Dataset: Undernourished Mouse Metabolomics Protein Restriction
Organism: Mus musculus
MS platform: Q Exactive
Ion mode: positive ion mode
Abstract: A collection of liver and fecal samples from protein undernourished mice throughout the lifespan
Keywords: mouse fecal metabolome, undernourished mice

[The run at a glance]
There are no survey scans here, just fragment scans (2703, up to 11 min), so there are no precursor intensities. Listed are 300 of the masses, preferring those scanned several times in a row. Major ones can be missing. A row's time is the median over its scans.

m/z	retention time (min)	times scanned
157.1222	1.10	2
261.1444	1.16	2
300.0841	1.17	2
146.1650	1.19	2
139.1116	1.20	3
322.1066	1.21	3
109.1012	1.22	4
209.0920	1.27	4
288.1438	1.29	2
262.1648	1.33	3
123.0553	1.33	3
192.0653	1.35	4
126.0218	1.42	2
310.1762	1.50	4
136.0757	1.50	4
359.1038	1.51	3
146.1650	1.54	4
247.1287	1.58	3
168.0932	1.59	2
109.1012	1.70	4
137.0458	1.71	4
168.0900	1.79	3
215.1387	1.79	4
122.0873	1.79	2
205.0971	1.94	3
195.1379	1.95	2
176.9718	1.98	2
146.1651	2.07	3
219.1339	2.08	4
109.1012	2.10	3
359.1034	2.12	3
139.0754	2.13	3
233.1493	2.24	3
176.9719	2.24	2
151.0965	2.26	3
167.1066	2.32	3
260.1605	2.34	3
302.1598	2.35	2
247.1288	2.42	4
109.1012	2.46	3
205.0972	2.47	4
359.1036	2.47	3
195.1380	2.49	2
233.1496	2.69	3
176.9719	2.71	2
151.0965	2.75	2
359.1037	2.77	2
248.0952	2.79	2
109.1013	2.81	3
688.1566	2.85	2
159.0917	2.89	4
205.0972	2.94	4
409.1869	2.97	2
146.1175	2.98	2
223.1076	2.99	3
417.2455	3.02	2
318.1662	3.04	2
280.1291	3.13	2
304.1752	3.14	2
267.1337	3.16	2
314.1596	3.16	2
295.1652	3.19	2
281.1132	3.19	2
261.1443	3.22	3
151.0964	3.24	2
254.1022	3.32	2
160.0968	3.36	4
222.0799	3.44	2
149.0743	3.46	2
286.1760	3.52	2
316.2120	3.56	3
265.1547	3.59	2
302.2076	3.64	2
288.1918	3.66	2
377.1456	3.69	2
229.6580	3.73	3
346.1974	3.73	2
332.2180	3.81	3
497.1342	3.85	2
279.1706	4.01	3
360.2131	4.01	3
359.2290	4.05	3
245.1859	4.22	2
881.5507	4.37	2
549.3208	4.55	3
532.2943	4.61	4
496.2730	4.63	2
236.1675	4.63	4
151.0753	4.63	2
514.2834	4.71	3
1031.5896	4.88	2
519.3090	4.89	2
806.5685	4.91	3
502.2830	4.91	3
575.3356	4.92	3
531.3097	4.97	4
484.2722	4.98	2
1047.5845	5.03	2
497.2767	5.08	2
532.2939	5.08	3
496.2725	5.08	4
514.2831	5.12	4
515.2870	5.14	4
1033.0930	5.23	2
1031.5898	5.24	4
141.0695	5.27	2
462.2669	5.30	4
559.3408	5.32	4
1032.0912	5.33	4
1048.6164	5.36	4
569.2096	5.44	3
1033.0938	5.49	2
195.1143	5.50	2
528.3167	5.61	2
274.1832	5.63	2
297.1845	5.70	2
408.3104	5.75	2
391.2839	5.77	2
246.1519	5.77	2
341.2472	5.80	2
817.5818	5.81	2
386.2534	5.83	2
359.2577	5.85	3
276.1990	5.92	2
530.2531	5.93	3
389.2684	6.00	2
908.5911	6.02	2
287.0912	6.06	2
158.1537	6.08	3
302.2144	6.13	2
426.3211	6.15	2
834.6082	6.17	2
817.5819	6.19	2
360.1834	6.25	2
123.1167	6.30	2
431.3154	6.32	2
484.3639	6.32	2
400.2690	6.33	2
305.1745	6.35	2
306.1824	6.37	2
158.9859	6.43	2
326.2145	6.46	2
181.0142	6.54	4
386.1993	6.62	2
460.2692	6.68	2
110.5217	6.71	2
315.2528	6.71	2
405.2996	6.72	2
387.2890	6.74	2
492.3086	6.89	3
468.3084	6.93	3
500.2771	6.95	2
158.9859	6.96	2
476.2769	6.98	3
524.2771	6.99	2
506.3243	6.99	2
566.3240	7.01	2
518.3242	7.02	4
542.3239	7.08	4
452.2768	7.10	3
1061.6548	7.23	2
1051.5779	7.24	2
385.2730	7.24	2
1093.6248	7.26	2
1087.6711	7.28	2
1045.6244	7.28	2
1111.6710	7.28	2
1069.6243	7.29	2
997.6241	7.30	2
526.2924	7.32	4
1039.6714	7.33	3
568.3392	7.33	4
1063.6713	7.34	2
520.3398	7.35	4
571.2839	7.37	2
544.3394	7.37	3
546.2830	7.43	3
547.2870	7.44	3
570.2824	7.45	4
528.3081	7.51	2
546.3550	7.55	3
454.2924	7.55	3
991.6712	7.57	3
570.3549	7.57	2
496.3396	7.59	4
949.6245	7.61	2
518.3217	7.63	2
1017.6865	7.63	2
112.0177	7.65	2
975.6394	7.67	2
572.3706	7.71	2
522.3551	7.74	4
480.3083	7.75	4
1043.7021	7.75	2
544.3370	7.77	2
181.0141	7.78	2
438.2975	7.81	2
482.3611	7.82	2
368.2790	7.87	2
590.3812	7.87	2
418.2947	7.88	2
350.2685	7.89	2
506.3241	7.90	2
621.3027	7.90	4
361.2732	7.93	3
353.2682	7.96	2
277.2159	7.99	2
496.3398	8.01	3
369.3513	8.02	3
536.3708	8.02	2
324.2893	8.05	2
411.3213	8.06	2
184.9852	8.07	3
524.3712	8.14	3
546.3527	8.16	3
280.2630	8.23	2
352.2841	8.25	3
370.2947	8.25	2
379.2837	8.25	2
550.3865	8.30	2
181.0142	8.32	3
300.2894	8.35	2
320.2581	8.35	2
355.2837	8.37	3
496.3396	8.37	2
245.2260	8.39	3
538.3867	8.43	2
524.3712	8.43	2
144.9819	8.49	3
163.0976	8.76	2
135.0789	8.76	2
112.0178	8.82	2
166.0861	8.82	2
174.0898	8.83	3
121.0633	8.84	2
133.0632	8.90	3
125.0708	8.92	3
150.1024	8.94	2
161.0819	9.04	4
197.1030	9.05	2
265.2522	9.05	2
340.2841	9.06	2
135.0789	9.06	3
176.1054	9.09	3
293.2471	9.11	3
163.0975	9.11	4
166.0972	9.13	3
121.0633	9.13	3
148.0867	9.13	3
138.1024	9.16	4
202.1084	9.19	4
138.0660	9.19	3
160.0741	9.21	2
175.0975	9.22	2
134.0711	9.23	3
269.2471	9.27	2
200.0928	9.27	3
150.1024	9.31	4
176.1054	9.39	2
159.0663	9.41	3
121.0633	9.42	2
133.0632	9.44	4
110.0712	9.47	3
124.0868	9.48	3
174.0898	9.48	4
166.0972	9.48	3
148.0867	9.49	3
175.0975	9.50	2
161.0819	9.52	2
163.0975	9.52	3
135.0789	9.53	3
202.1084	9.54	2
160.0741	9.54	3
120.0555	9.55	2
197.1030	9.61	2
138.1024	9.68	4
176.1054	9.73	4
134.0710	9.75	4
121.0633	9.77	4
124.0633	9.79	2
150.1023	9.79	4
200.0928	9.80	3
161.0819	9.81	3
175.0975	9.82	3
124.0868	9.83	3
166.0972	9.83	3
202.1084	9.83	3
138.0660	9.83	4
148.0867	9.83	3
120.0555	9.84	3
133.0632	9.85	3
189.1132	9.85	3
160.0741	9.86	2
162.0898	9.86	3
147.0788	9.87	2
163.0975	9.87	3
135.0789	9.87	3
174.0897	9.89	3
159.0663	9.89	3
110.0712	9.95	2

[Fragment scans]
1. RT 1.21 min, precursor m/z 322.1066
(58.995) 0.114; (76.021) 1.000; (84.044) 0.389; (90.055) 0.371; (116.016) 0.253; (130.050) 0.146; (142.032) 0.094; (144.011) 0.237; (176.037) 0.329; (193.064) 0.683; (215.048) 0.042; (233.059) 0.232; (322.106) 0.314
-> [M+H]+ of C11H19N3O6S; a weak lead is COC(=O)CNC(=O)C(CS)NC(=O)CCC(N)C(=O)O or something close to it. Likely class: Carboxylic acids and derivatives.
Fragment ions: 322.106 = C11H20N3O6S+ (precursor); 233.059 = C8H13N2O4S+; 215.048 = C8H11N2O3S+; 193.064 = C6H13N2O3S+; 176.037 = C6H10NO3S+; 144.011 = C5H6NO2S+; 142.032 = C6H8NOS+; 130.050 = C5H8NO3+; 116.016 = C4H6NOS+; 90.055 = C3H8NO2+; 84.044 = C4H6NO+; 76.021 = C2H6NS+; 58.995 = C2H3S+

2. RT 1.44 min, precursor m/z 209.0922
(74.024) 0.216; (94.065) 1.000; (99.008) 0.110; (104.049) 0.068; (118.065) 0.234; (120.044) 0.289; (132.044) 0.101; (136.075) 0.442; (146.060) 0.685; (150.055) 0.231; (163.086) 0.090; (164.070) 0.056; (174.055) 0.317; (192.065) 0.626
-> Kynurenine, C10H12N2O3, [M+H]+, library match (level 2). SMILES Nc1ccccc1C(=O)CC(N)C(=O)O.
Fragment ions: 192.065 = C10H10NO3+; 174.055 = C10H8NO2+; 164.070 = C9H10NO2+; 163.086 = C9H11N2O+; 150.055 = C8H8NO2+; 146.060 = C9H8NO+; 136.075 = C8H10NO+ (piece *CC(=O)c1ccccc1N); 132.044 = C8H6NO+; 120.044 = C7H6NO+ (piece *C(=O)c1ccccc1N); 118.065 = C8H8N+; 104.049 = C7H6N+; 99.008 = C4H3O3+; 94.065 = C6H8N+ (piece *c1ccccc1N); 74.024 = C2H4NO2+

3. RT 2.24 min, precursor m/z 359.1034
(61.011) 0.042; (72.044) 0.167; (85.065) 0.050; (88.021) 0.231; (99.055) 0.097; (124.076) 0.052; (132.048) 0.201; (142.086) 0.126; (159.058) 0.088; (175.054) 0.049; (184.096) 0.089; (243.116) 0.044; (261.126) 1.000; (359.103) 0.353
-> Likely Phosphopantetheine, CC(C)(COP(=O)(O)O)C(O)C(=O)NCCC(=O)NCCS (C11H23N2O7PS, [M+H]+). Likely class: Organic phosphoric acids and derivatives.
Fragment ions: 359.103 = C11H24N2O7PS+ (precursor); 261.126 = C11H21N2O3S+ (piece *CC(C)(C)C(O)C(=O)NCCC(=O)NCCS); 184.096 = C9H14NO3+; 175.054 = C6H11N2O2S+ (piece *C(=O)NCCC(=O)NCCS); 159.058 = C6H11N2OS+; 142.086 = C7H12NO2+; 132.048 = C5H10NOS+ (piece *CCC(=O)NCCS); 124.076 = C7H10NO+; 99.055 = C4H7N2O+; 88.021 = C3H6NS+; 85.065 = C5H9O+; 72.044 = C3H6NO+; 61.011 = C2H5S+
Ranked candidates for C11H23N2O7PS [M+H]+: Phosphopantetheine, CC(C)(COP(=O)(O)O)C(O)C(=O)NCCC(=O)NCCS: 0.80; something else: 0.20

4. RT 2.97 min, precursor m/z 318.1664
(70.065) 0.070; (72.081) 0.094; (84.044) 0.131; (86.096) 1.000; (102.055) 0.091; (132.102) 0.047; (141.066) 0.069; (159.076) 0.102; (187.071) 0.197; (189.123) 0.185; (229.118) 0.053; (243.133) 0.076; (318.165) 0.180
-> [M+H]+ of C13H23N3O6; a weak lead is Ile-Glu-Gly, CCC(C)C(N)C(=O)NC(CCC(=O)O)C(=O)NCC(=O)O or something close to it. Likely class: Polypeptides.
Fragment ions: 318.165 = C13H24N3O6+ (precursor); 243.133 = C11H19N2O4+; 229.118 = C10H17N2O4+; 189.123 = C8H17N2O3+; 187.071 = C7H11N2O4+; 159.076 = C6H11N2O3+; 141.066 = C6H9N2O2+; 132.102 = C6H14NO2+; 102.055 = C4H8NO2+; 86.096 = C5H12N+; 84.044 = C4H6NO+; 72.081 = C4H10N+; 70.065 = C4H8N+
Ranked candidates for C13H23N3O6 [M+H]+: Ile-Glu-Gly, CCC(C)C(N)C(=O)NC(CCC(=O)O)C(=O)NCC(=O)O: 0.31; Leu-Glu-Gly, CC(C)CC(N)C(=O)NC(CCC(=O)O)C(=O)NCC(=O)O: 0.03; something else: 0.66

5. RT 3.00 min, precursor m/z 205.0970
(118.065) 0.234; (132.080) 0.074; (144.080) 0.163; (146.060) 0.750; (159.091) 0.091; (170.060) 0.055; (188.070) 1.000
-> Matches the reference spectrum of Tryptophan. Formula C11H12N2O2, ion [M+H]+, structure NC(Cc1c[nH]c2ccccc12)C(=O)O. Could also be O=C(O)CNCc1c[nH]c2ccccc12.
Fragment ions: 188.070 = C11H10NO2+; 170.060 = C11H8NO+; 159.091 = C10H11N2+; 146.060 = C9H8NO+; 144.080 = C10H10N+; 132.080 = C9H10N+; 118.065 = C8H8N+

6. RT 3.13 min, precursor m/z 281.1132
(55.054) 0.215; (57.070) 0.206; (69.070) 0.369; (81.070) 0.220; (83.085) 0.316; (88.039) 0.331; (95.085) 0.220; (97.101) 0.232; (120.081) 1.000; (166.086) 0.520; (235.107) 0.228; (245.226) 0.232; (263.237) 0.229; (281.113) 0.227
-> Asp-Phe, NC(CC(=O)O)C(=O)NC(Cc1ccccc1)C(=O)O or a close isomer (C13H16N2O5, [M+H]+). Likely class: Carboxylic acids and derivatives.
Fragment ions: 281.113 = C13H17N2O5+ (precursor); 235.107 = C12H15N2O3+; 166.086 = C9H12NO2+; 120.081 = C8H10N+; 97.101 = C7H13+; 95.085 = C7H11+; 88.039 = C3H6NO2+; 83.085 = C6H11+; 81.070 = C6H9+; 69.070 = C5H9+; 57.070 = C4H9+; 55.054 = C4H7+

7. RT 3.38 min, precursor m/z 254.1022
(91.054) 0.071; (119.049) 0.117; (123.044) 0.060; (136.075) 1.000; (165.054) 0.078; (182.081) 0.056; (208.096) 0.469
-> Likely N-Lactoyl-tyrosine (N-Lac-Tyr), CC(O)C(=O)NC(Cc1ccc(O)cc1)C(=O)O (C12H15NO5, [M+H]+). Likely class: Carboxylic acids and derivatives.
Fragment ions: 208.096 = C11H14NO3+; 182.081 = C9H12NO3+ (piece *NC(Cc1ccc(O)cc1)C(=O)O); 165.054 = C9H9O3+ (piece *C(Cc1ccc(O)cc1)C(=O)O); 136.075 = C8H10NO+ tyrosine immonium; 123.044 = C7H7O2+; 119.049 = C8H7O+; 91.054 = C7H7+ benzyl/tropylium
Ranked candidates for C12H15NO5 [M+H]+: N-Lactoyl-tyrosine (N-Lac-Tyr), CC(O)C(=O)NC(Cc1ccc(O)cc1)C(=O)O: 0.88; something else: 0.12

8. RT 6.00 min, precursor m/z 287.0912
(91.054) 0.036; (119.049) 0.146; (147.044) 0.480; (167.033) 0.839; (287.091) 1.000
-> Putatively Sakuranetin (C16H14O5, [M+H]+): COc1cc(O)c2c(c1)OC(c1ccc(O)cc1)CC2=O.
Fragment ions: 287.091 = C16H15O5+ (precursor); 167.033 = C8H7O4+; 147.044 = C9H7O2+; 119.049 = C8H7O+; 91.054 = C7H7+ benzyl/tropylium

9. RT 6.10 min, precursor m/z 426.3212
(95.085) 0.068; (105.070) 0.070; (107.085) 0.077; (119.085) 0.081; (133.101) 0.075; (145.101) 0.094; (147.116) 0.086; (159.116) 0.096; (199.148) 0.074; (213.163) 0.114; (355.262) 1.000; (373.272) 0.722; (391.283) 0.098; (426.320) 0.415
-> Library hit: cholic acid; C24H40O5; [M+NH4]+; CC(CCC(=O)O)C1CCC2C3C(O)CC4CC(O)CCC4(C)C3CC(O)C12C. Belongs to Steroids and steroid derivatives.
Fragment ions: 426.320 = C24H44NO5+ (precursor); 373.272 = C24H37O3+; 355.262 = C24H35O2+; 213.163 = C16H21+; 199.148 = C15H19+; 159.116 = C12H15+; 147.116 = C11H15+; 145.101 = C11H13+; 133.101 = C10H13+; 119.085 = C9H11+; 107.085 = C8H11+; 105.070 = C8H9+; 95.085 = C7H11+

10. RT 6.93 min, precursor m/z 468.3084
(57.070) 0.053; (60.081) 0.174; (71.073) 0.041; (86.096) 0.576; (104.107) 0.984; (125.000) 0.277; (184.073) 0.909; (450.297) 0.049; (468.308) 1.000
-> Fragments are those of a lysophosphatidylcholine. Mass fits LPC 14:0, C22H46NO7P, as [M+H]+.
Fragment ions: 468.308 = C22H47NO7P+ (precursor); 450.297 = C22H45NO6P+; 184.073 = C5H15NO4P+; 125.000 = C2H6O4P+; 104.107 = C5H14NO+; 86.096 = C5H12N+; 60.081 = C3H10N+; 57.070 = C4H9+

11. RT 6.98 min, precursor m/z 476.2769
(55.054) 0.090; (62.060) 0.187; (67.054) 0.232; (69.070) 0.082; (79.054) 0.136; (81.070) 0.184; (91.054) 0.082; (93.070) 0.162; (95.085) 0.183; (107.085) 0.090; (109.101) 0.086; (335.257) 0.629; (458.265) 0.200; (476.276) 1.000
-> Fragments are those of a lysophosphatidylethanolamine. Mass fits LPE 18:3, C23H42NO7P, as [M+H]+.
Fragment ions: 476.276 = C23H43NO7P+ (precursor); 458.265 = C23H41NO6P+; 335.257 = C21H35O3+; 109.101 = C8H13+; 107.085 = C8H11+; 95.085 = C7H11+; 93.070 = C7H9+; 91.054 = C7H7+; 81.070 = C6H9+; 79.054 = C6H7+; 69.070 = C5H9+; 67.054 = C5H7+; 62.060 = C2H8NO+; 55.054 = C4H7+

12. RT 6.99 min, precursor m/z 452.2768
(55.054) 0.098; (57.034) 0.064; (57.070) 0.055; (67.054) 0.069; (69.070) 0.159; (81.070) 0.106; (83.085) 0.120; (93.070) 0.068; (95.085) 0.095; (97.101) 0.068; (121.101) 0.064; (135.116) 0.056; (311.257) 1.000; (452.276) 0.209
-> Level 3: LPE 16:1 | C21H42NO7P | [M+H]+.
Fragment ions: 452.276 = C21H43NO7P+ (precursor); 311.257 = C19H35O3+; 135.116 = C10H15+; 121.101 = C9H13+; 97.101 = C7H13+; 95.085 = C7H11+; 93.070 = C7H9+; 83.085 = C6H11+; 81.070 = C6H9+; 69.070 = C5H9+; 67.054 = C5H7+; 57.070 = C4H9+; 57.034 = C3H5O+; 55.054 = C4H7+

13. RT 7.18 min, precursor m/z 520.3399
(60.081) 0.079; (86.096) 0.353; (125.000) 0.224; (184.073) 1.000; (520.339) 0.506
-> Level 3: LPC 18:2 | C26H50NO7P | [M+H]+. Double-bond position and branching are not determined.
Fragment ions: 520.339 = C26H51NO7P+ (precursor); 184.073 = C5H15NO4P+; 125.000 = C2H6O4P+; 86.096 = C5H12N+; 60.081 = C3H10N+

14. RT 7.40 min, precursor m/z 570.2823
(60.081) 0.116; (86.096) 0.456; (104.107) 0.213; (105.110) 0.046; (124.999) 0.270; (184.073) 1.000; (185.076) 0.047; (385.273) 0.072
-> A weak lead: LPS 22:6, C28H44NO9P, [M+H]+. This scan alone may not settle the call.
Fragment ions: 385.273 = C25H37O3+; 184.073 = C5H15NO4P+; 124.999 = C2H6O4P+; 104.107 = C5H14NO+; 86.096 = C5H12N+; 60.081 = C3H10N+

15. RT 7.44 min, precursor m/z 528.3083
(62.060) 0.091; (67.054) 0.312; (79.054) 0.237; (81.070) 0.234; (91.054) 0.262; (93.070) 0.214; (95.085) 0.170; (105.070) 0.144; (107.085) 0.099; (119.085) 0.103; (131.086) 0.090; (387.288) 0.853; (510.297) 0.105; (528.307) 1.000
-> [M+H]+ of LPE 22:5, C27H46NO7P (rule-based lipid annotation). Double-bond position and branching are not determined.
Fragment ions: 528.307 = C27H47NO7P+ (precursor); 510.297 = C27H45NO6P+; 387.288 = C25H39O3+; 131.086 = C10H11+; 119.085 = C9H11+; 107.085 = C8H11+; 105.070 = C8H9+; 95.085 = C7H11+; 93.070 = C7H9+; 91.054 = C7H7+; 81.070 = C6H9+; 79.054 = C6H7+; 67.054 = C5H7+; 62.060 = C2H8NO+

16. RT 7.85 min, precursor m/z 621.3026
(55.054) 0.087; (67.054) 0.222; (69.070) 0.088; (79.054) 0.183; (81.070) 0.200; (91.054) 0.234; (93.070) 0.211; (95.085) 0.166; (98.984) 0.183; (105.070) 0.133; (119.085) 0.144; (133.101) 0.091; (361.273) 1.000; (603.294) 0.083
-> A weak lead: LPI 20:4, C29H49O12P, [M+H]+.
Fragment ions: 361.273 = C23H37O3+; 133.101 = C10H13+; 119.085 = C9H11+; 105.070 = C8H9+; 98.984 = H4O4P+; 95.085 = C7H11+; 93.070 = C7H9+; 91.054 = C7H7+; 81.070 = C6H9+; 79.054 = C6H7+; 69.070 = C5H9+; 67.054 = C5H7+; 55.054 = C4H7+

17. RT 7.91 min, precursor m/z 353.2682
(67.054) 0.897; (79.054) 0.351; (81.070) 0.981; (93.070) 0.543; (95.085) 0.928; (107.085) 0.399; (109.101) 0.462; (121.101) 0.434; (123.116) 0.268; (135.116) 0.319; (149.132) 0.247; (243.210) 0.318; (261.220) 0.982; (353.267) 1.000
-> [M+H]+ of MG 18:3, C21H36O4.
Fragment ions: 353.267 = C21H37O4+ (precursor); 261.220 = C18H29O+; 243.210 = C18H27+; 149.132 = C11H17+; 135.116 = C10H15+; 123.116 = C9H15+; 121.101 = C9H13+; 109.101 = C8H13+; 107.085 = C8H11+; 95.085 = C7H11+; 93.070 = C7H9+; 81.070 = C6H9+; 79.054 = C6H7+; 67.054 = C5H7+

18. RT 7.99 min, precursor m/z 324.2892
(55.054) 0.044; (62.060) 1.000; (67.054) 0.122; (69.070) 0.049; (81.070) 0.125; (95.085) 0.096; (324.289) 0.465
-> [M+H]+ of NAE 18:2, C20H37NO2.
Fragment ions: 324.289 = C20H38NO2+ (precursor); 95.085 = C7H11+; 81.070 = C6H9+; 69.070 = C5H9+; 67.054 = C5H7+; 62.060 = C2H8NO+; 55.054 = C4H7+

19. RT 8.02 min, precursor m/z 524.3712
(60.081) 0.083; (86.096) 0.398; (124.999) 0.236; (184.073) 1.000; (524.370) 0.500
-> Lipid: LPC 18:0 (C26H54NO7P, [M+H]+).
Fragment ions: 524.370 = C26H55NO7P+ (precursor); 184.073 = C5H15NO4P+; 124.999 = C2H6O4P+; 86.096 = C5H12N+; 60.081 = C3H10N+

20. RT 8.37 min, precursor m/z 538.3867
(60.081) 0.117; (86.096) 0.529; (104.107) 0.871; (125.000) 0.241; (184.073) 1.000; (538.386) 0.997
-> [M+H]+ of LPC 19:0, C27H56NO7P (rule-based lipid annotation).
Fragment ions: 538.386 = C27H57NO7P+ (precursor); 184.073 = C5H15NO4P+; 125.000 = C2H6O4P+; 104.107 = C5H14NO+; 86.096 = C5H12N+; 60.081 = C3H10N+

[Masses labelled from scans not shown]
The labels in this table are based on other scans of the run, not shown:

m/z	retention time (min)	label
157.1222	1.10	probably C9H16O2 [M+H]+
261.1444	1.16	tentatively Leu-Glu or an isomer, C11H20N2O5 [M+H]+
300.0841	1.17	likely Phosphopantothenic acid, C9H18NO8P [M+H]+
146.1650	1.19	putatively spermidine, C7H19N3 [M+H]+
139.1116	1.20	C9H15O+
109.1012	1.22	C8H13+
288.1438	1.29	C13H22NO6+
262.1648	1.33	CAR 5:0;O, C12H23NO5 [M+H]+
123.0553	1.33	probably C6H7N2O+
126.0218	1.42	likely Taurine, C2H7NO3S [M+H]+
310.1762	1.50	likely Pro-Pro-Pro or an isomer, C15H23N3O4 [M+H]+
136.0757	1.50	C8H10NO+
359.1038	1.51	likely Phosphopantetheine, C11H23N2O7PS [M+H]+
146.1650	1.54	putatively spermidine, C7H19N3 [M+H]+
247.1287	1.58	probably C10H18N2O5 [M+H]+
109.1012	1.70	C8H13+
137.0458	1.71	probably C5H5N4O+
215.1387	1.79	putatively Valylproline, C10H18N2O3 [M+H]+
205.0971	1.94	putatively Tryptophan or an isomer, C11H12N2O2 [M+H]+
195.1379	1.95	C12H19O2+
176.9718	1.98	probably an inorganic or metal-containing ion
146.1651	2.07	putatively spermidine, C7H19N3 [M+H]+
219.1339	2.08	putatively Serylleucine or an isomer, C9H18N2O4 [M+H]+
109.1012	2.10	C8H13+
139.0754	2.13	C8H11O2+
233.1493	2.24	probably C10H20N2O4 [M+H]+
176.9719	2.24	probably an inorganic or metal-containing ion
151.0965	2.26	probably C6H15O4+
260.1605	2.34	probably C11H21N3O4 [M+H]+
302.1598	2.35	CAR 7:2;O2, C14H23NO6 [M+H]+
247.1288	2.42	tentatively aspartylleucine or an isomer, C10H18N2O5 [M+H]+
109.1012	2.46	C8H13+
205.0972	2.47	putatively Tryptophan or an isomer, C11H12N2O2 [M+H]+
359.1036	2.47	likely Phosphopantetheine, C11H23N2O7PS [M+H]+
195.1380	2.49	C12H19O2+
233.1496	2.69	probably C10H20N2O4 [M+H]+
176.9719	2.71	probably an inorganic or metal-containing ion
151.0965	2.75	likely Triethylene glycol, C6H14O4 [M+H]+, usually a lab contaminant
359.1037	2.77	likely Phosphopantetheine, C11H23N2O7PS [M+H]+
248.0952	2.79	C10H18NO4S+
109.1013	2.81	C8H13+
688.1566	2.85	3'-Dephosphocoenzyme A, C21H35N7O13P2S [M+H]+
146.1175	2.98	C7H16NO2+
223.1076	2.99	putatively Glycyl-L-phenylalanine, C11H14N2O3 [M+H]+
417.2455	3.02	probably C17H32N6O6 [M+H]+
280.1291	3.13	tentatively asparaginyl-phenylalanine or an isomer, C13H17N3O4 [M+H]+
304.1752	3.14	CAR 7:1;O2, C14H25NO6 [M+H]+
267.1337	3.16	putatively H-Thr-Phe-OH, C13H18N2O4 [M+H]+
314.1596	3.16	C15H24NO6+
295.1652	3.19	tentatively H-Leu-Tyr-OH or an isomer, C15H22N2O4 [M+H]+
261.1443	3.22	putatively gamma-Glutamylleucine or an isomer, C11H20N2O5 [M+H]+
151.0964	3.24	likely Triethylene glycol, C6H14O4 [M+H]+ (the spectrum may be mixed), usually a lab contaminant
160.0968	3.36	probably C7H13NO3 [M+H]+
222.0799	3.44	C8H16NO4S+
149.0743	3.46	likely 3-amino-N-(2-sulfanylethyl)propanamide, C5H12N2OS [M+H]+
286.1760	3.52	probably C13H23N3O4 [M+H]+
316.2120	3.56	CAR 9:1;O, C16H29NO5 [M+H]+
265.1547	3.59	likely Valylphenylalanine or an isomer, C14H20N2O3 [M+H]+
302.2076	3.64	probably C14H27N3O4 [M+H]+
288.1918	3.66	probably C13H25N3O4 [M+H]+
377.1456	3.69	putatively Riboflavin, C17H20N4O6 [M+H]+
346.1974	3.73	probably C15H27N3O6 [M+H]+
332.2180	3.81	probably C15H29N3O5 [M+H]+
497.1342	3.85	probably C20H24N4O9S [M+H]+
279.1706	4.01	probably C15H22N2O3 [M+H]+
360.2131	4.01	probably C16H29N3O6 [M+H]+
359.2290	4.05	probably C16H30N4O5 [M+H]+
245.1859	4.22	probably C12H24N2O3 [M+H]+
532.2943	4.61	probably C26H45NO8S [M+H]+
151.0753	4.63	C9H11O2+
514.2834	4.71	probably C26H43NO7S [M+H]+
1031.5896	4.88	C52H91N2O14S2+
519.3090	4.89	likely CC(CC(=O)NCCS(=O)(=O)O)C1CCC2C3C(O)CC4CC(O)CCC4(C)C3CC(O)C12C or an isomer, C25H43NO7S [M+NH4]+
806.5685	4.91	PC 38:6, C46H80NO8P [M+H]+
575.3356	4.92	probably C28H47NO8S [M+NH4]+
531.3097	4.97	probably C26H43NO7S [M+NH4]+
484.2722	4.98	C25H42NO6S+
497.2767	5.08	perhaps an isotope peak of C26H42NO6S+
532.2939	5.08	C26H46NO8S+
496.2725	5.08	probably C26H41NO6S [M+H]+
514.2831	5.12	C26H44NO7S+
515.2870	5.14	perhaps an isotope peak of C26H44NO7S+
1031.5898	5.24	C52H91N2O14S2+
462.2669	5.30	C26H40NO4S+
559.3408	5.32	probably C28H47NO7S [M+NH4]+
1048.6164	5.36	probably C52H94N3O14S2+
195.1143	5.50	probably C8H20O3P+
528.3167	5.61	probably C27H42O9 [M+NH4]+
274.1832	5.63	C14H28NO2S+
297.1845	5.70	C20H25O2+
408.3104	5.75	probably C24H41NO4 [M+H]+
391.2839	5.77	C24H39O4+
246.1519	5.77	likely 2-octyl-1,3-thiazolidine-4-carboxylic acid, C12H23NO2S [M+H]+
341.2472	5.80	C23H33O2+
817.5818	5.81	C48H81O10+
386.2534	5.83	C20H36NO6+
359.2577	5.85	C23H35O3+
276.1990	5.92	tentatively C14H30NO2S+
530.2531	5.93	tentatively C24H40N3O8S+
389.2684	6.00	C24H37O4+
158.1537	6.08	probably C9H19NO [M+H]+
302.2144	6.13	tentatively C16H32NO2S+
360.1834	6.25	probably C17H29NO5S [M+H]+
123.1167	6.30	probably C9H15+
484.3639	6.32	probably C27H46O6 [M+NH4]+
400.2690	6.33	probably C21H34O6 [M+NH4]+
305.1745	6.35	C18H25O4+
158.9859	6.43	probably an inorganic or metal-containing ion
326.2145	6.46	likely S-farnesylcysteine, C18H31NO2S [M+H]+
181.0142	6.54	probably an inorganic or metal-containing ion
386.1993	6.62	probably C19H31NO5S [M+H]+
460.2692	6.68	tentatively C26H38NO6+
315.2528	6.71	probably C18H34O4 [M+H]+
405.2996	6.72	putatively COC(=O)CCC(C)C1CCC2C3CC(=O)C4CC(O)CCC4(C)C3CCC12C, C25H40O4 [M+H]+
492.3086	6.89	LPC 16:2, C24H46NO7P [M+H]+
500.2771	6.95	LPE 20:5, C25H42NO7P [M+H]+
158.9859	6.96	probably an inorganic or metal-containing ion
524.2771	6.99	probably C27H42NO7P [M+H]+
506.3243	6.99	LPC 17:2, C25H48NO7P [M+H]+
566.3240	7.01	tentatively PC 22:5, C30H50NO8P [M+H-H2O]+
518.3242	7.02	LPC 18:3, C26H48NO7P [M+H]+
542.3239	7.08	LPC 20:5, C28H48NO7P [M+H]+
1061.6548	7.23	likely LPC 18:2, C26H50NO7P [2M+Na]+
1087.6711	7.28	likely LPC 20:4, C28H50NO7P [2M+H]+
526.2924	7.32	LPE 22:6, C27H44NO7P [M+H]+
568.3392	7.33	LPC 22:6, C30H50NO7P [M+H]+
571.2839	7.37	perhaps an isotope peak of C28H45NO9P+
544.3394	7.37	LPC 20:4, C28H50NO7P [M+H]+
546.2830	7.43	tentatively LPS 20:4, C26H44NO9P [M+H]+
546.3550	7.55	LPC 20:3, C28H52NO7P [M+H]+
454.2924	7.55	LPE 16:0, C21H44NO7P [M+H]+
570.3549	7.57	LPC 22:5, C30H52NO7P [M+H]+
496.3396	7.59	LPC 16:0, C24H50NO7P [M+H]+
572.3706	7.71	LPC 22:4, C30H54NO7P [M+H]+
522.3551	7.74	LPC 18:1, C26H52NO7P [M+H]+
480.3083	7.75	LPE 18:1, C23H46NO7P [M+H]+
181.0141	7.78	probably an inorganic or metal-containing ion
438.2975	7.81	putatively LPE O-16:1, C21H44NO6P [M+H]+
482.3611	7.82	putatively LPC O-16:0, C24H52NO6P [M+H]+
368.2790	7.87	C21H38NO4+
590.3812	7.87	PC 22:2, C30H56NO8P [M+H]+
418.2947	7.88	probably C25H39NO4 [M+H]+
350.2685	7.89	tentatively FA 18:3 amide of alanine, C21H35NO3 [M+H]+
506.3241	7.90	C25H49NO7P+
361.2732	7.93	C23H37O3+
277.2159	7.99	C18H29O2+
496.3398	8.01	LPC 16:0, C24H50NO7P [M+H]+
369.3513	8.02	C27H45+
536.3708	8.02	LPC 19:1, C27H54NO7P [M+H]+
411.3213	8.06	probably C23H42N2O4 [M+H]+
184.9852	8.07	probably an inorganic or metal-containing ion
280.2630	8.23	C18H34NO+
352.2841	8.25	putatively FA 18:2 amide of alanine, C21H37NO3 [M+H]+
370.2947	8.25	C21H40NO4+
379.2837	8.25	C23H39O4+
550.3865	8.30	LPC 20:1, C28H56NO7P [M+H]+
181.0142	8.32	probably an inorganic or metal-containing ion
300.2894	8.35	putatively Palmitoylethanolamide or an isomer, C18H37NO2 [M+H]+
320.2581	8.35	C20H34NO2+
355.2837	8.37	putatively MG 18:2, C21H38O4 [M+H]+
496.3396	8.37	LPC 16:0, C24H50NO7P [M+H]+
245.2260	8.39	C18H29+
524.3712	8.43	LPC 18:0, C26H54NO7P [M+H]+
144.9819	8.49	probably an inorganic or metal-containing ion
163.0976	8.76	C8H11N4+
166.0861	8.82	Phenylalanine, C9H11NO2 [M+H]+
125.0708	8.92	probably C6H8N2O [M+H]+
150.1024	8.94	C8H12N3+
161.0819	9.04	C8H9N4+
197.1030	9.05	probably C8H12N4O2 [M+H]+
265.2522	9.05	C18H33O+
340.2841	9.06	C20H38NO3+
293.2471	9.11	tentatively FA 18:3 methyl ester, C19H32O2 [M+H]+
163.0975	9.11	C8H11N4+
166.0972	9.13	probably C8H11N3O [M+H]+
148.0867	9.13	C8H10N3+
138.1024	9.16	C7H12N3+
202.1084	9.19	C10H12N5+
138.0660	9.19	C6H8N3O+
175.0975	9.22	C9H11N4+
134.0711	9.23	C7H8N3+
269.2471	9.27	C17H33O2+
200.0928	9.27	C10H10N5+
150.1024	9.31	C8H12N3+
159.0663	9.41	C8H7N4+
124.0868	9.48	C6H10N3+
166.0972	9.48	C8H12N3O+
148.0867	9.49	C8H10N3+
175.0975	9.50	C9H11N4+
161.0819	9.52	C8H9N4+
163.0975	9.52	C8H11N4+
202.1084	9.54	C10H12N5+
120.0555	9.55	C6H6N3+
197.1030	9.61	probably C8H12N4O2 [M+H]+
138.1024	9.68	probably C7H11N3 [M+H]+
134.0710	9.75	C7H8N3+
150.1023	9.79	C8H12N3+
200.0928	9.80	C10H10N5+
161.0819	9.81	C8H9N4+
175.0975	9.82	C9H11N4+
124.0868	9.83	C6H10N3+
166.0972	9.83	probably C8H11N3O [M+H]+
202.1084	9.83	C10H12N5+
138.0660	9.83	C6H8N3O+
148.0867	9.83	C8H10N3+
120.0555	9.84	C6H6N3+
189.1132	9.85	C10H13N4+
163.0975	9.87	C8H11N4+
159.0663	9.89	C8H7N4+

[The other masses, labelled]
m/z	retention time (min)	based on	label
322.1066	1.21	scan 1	tentatively COC(=O)CNC(=O)C(CS)NC(=O)CCC(N)C(=O)O or an isomer, C11H19N3O6S [M+H]+
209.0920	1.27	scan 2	putatively Kynurenine, C10H12N2O3 [M+H]+
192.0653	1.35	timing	probably [M+H-NH3]+ of the molecule that gives 209.0920 (putatively Kynurenine)
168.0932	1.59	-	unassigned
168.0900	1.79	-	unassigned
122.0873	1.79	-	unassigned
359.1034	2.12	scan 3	likely Phosphopantetheine, C11H23N2O7PS [M+H]+
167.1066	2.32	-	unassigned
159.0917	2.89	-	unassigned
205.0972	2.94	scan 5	putatively Tryptophan or an isomer, C11H12N2O2 [M+H]+
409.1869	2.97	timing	probably [2M+H]+ of the molecule that gives 205.0972 (putatively Tryptophan or an isomer)
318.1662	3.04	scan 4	tentatively Ile-Glu-Gly or an isomer, C13H23N3O6 [M+H]+
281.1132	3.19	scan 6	Asp-Phe or an isomer, C13H16N2O5 [M+H]+
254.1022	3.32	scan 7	likely N-Lactoyl-tyrosine (N-Lac-Tyr), C12H15NO5 [M+H]+
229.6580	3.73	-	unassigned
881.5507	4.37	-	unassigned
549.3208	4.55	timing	probably [M+NH4]+ of the molecule that gives 532.2943 (C26H45NO8S)
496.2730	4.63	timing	probably [M+H-H2O]+ of the molecule that gives 514.2834 (C26H43NO7S)
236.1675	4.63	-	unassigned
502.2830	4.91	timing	probably [M+H]+ of the molecule that gives 519.3090 (C25H43NO7S)
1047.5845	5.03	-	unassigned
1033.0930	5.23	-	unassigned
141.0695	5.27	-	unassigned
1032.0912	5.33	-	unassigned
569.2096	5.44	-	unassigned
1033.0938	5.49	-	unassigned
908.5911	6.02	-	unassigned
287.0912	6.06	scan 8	putatively Sakuranetin, C16H14O5 [M+H]+
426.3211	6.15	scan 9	putatively cholic acid, C24H40O5 [M+NH4]+
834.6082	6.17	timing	probably [2M+NH4]+ of the molecule that gives 426.3211 (putatively cholic acid)
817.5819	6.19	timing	probably [2M+H]+ of the molecule that gives 426.3211 (putatively cholic acid)
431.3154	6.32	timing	probably [M+H-2H2O]+ of the molecule that gives 484.3639 (C27H46O6)
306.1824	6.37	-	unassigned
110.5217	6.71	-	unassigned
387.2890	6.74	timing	probably [M+H-H2O]+ of the molecule that gives 405.2996 (C25H40O4)
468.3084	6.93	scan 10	LPC 14:0, C22H46NO7P [M+H]+
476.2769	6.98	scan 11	LPE 18:3, C23H42NO7P [M+H]+
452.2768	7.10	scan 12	LPE 16:1, C21H42NO7P [M+H]+
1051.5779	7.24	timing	probably [2M+H]+ of the molecule that gives 526.2924 (LPE 22:6)
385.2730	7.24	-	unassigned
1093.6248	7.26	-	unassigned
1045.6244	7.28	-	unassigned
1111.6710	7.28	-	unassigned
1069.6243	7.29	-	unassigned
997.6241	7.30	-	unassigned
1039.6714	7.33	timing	probably [2M+H]+ of the molecule that gives 520.3398 (LPC 18:2)
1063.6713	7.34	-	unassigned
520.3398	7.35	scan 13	LPC 18:2, C26H50NO7P [M+H]+
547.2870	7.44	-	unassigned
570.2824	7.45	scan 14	tentatively LPS 22:6, C28H44NO9P [M+H]+
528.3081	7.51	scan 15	LPE 22:5, C27H46NO7P [M+H]+
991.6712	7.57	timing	probably [2M+H]+ of the molecule that gives 496.3396 (LPC 16:0)
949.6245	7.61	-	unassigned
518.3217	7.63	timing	probably [M+Na]+ of the molecule that gives 496.3396 (LPC 16:0)
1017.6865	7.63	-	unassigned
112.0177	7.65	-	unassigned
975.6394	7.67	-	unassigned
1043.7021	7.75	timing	probably [2M+H]+ of the molecule that gives 522.3551 (LPC 18:1)
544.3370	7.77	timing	probably [M+Na]+ of the molecule that gives 522.3551 (LPC 18:1)
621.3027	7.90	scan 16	tentatively LPI 20:4, C29H49O12P [M+H]+
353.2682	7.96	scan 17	MG 18:3, C21H36O4 [M+H]+
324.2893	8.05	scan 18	NAE 18:2, C20H37NO2 [M+H]+
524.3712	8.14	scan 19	LPC 18:0, C26H54NO7P [M+H]+
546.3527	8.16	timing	probably [M+Na]+ of the molecule that gives 524.3712 (LPC 18:0)
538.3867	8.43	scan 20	LPC 19:0, C27H56NO7P [M+H]+
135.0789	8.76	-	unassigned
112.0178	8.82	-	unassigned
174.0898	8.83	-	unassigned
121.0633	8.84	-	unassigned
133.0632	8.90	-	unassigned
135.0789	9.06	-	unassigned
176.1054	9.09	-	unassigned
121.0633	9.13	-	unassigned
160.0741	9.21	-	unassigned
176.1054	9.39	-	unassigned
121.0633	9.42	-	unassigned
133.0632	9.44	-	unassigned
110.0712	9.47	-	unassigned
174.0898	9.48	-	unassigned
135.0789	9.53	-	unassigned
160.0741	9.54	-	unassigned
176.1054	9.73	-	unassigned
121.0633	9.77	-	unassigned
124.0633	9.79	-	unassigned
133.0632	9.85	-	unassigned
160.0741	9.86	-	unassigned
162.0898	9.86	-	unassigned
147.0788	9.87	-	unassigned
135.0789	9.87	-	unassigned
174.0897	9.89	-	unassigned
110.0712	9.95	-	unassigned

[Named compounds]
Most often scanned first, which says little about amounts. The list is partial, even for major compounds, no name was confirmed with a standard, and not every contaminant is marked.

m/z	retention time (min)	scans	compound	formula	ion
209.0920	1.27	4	putatively Kynurenine	C10H12N2O3	[M+H]+
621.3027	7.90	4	tentatively LPI 20:4	C29H49O12P	[M+H]+
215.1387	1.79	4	putatively Valylproline	C10H18N2O3	[M+H]+
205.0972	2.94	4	putatively Tryptophan or an isomer	C11H12N2O2	[M+H]+
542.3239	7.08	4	LPC 20:5	C28H48NO7P	[M+H]+
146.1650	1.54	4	putatively spermidine	C7H19N3	[M+H]+
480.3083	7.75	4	LPE 18:1	C23H46NO7P	[M+H]+
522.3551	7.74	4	LPC 18:1	C26H52NO7P	[M+H]+
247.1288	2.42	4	tentatively aspartylleucine or an isomer	C10H18N2O5	[M+H]+
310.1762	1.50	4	likely Pro-Pro-Pro or an isomer	C15H23N3O4	[M+H]+
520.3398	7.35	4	LPC 18:2	C26H50NO7P	[M+H]+
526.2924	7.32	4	LPE 22:6	C27H44NO7P	[M+H]+
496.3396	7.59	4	LPC 16:0	C24H50NO7P	[M+H]+
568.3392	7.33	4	LPC 22:6	C30H50NO7P	[M+H]+
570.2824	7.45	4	tentatively LPS 22:6	C28H44NO9P	[M+H]+
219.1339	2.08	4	putatively Serylleucine or an isomer	C9H18N2O4	[M+H]+
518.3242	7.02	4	LPC 18:3	C26H48NO7P	[M+H]+
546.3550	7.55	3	LPC 20:3	C28H52NO7P	[M+H]+
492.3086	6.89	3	LPC 16:2	C24H46NO7P	[M+H]+
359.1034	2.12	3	likely Phosphopantetheine	C11H23N2O7PS	[M+H]+
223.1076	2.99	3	putatively Glycyl-L-phenylalanine	C11H14N2O3	[M+H]+
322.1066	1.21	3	tentatively COC(=O)CNC(=O)C(CS)NC(=O)CCC(N)C(=O)O or an isomer	C11H19N3O6S	[M+H]+
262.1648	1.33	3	CAR 5:0;O	C12H23NO5	[M+H]+
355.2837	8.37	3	putatively MG 18:2	C21H38O4	[M+H]+
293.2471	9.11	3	tentatively FA 18:3 methyl ester	C19H32O2	[M+H]+
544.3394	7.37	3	LPC 20:4	C28H50NO7P	[M+H]+
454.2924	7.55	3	LPE 16:0	C21H44NO7P	[M+H]+
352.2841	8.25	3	putatively FA 18:2 amide of alanine	C21H37NO3	[M+H]+
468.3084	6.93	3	LPC 14:0	C22H46NO7P	[M+H]+
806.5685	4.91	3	PC 38:6	C46H80NO8P	[M+H]+
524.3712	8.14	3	LPC 18:0	C26H54NO7P	[M+H]+
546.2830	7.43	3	tentatively LPS 20:4	C26H44NO9P	[M+H]+
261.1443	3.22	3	putatively gamma-Glutamylleucine or an isomer	C11H20N2O5	[M+H]+
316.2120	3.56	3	CAR 9:1;O	C16H29NO5	[M+H]+
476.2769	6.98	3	LPE 18:3	C23H42NO7P	[M+H]+
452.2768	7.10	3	LPE 16:1	C21H42NO7P	[M+H]+
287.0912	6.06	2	putatively Sakuranetin	C16H14O5	[M+H]+
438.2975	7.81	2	putatively LPE O-16:1	C21H44NO6P	[M+H]+
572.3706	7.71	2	LPC 22:4	C30H54NO7P	[M+H]+
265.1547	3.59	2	likely Valylphenylalanine or an isomer	C14H20N2O3	[M+H]+
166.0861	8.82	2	Phenylalanine	C9H11NO2	[M+H]+
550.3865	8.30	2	LPC 20:1	C28H56NO7P	[M+H]+
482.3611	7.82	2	putatively LPC O-16:0	C24H52NO6P	[M+H]+
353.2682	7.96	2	MG 18:3	C21H36O4	[M+H]+
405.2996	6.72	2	putatively COC(=O)CCC(C)C1CCC2C3CC(=O)C4CC(O)CCC4(C)C3CCC12C	C25H40O4	[M+H]+
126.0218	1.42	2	likely Taurine	C2H7NO3S	[M+H]+
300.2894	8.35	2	putatively Palmitoylethanolamide or an isomer	C18H37NO2	[M+H]+
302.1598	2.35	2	CAR 7:2;O2	C14H23NO6	[M+H]+
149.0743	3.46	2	likely 3-amino-N-(2-sulfanylethyl)propanamide	C5H12N2OS	[M+H]+
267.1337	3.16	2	putatively H-Thr-Phe-OH	C13H18N2O4	[M+H]+
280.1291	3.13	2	tentatively asparaginyl-phenylalanine or an isomer	C13H17N3O4	[M+H]+
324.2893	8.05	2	NAE 18:2	C20H37NO2	[M+H]+
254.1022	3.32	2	likely N-Lactoyl-tyrosine (N-Lac-Tyr)	C12H15NO5	[M+H]+
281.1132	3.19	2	Asp-Phe or an isomer	C13H16N2O5	[M+H]+
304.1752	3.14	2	CAR 7:1;O2	C14H25NO6	[M+H]+
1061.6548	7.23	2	likely LPC 18:2	C26H50NO7P	[2M+Na]+
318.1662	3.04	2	tentatively Ile-Glu-Gly or an isomer	C13H23N3O6	[M+H]+
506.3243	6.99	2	LPC 17:2	C25H48NO7P	[M+H]+
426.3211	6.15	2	putatively cholic acid	C24H40O5	[M+NH4]+
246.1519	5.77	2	likely 2-octyl-1,3-thiazolidine-4-carboxylic acid	C12H23NO2S	[M+H]+
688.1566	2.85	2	3'-Dephosphocoenzyme A	C21H35N7O13P2S	[M+H]+
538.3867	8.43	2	LPC 19:0	C27H56NO7P	[M+H]+
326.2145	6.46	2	likely S-farnesylcysteine	C18H31NO2S	[M+H]+
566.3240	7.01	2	tentatively PC 22:5	C30H50NO8P	[M+H-H2O]+
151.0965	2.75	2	likely Triethylene glycol, usually a lab contaminant	C6H14O4	[M+H]+
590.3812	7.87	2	PC 22:2	C30H56NO8P	[M+H]+
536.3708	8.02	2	LPC 19:1	C27H54NO7P	[M+H]+
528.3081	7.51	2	LPE 22:5	C27H46NO7P	[M+H]+
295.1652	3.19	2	tentatively H-Leu-Tyr-OH or an isomer	C15H22N2O4	[M+H]+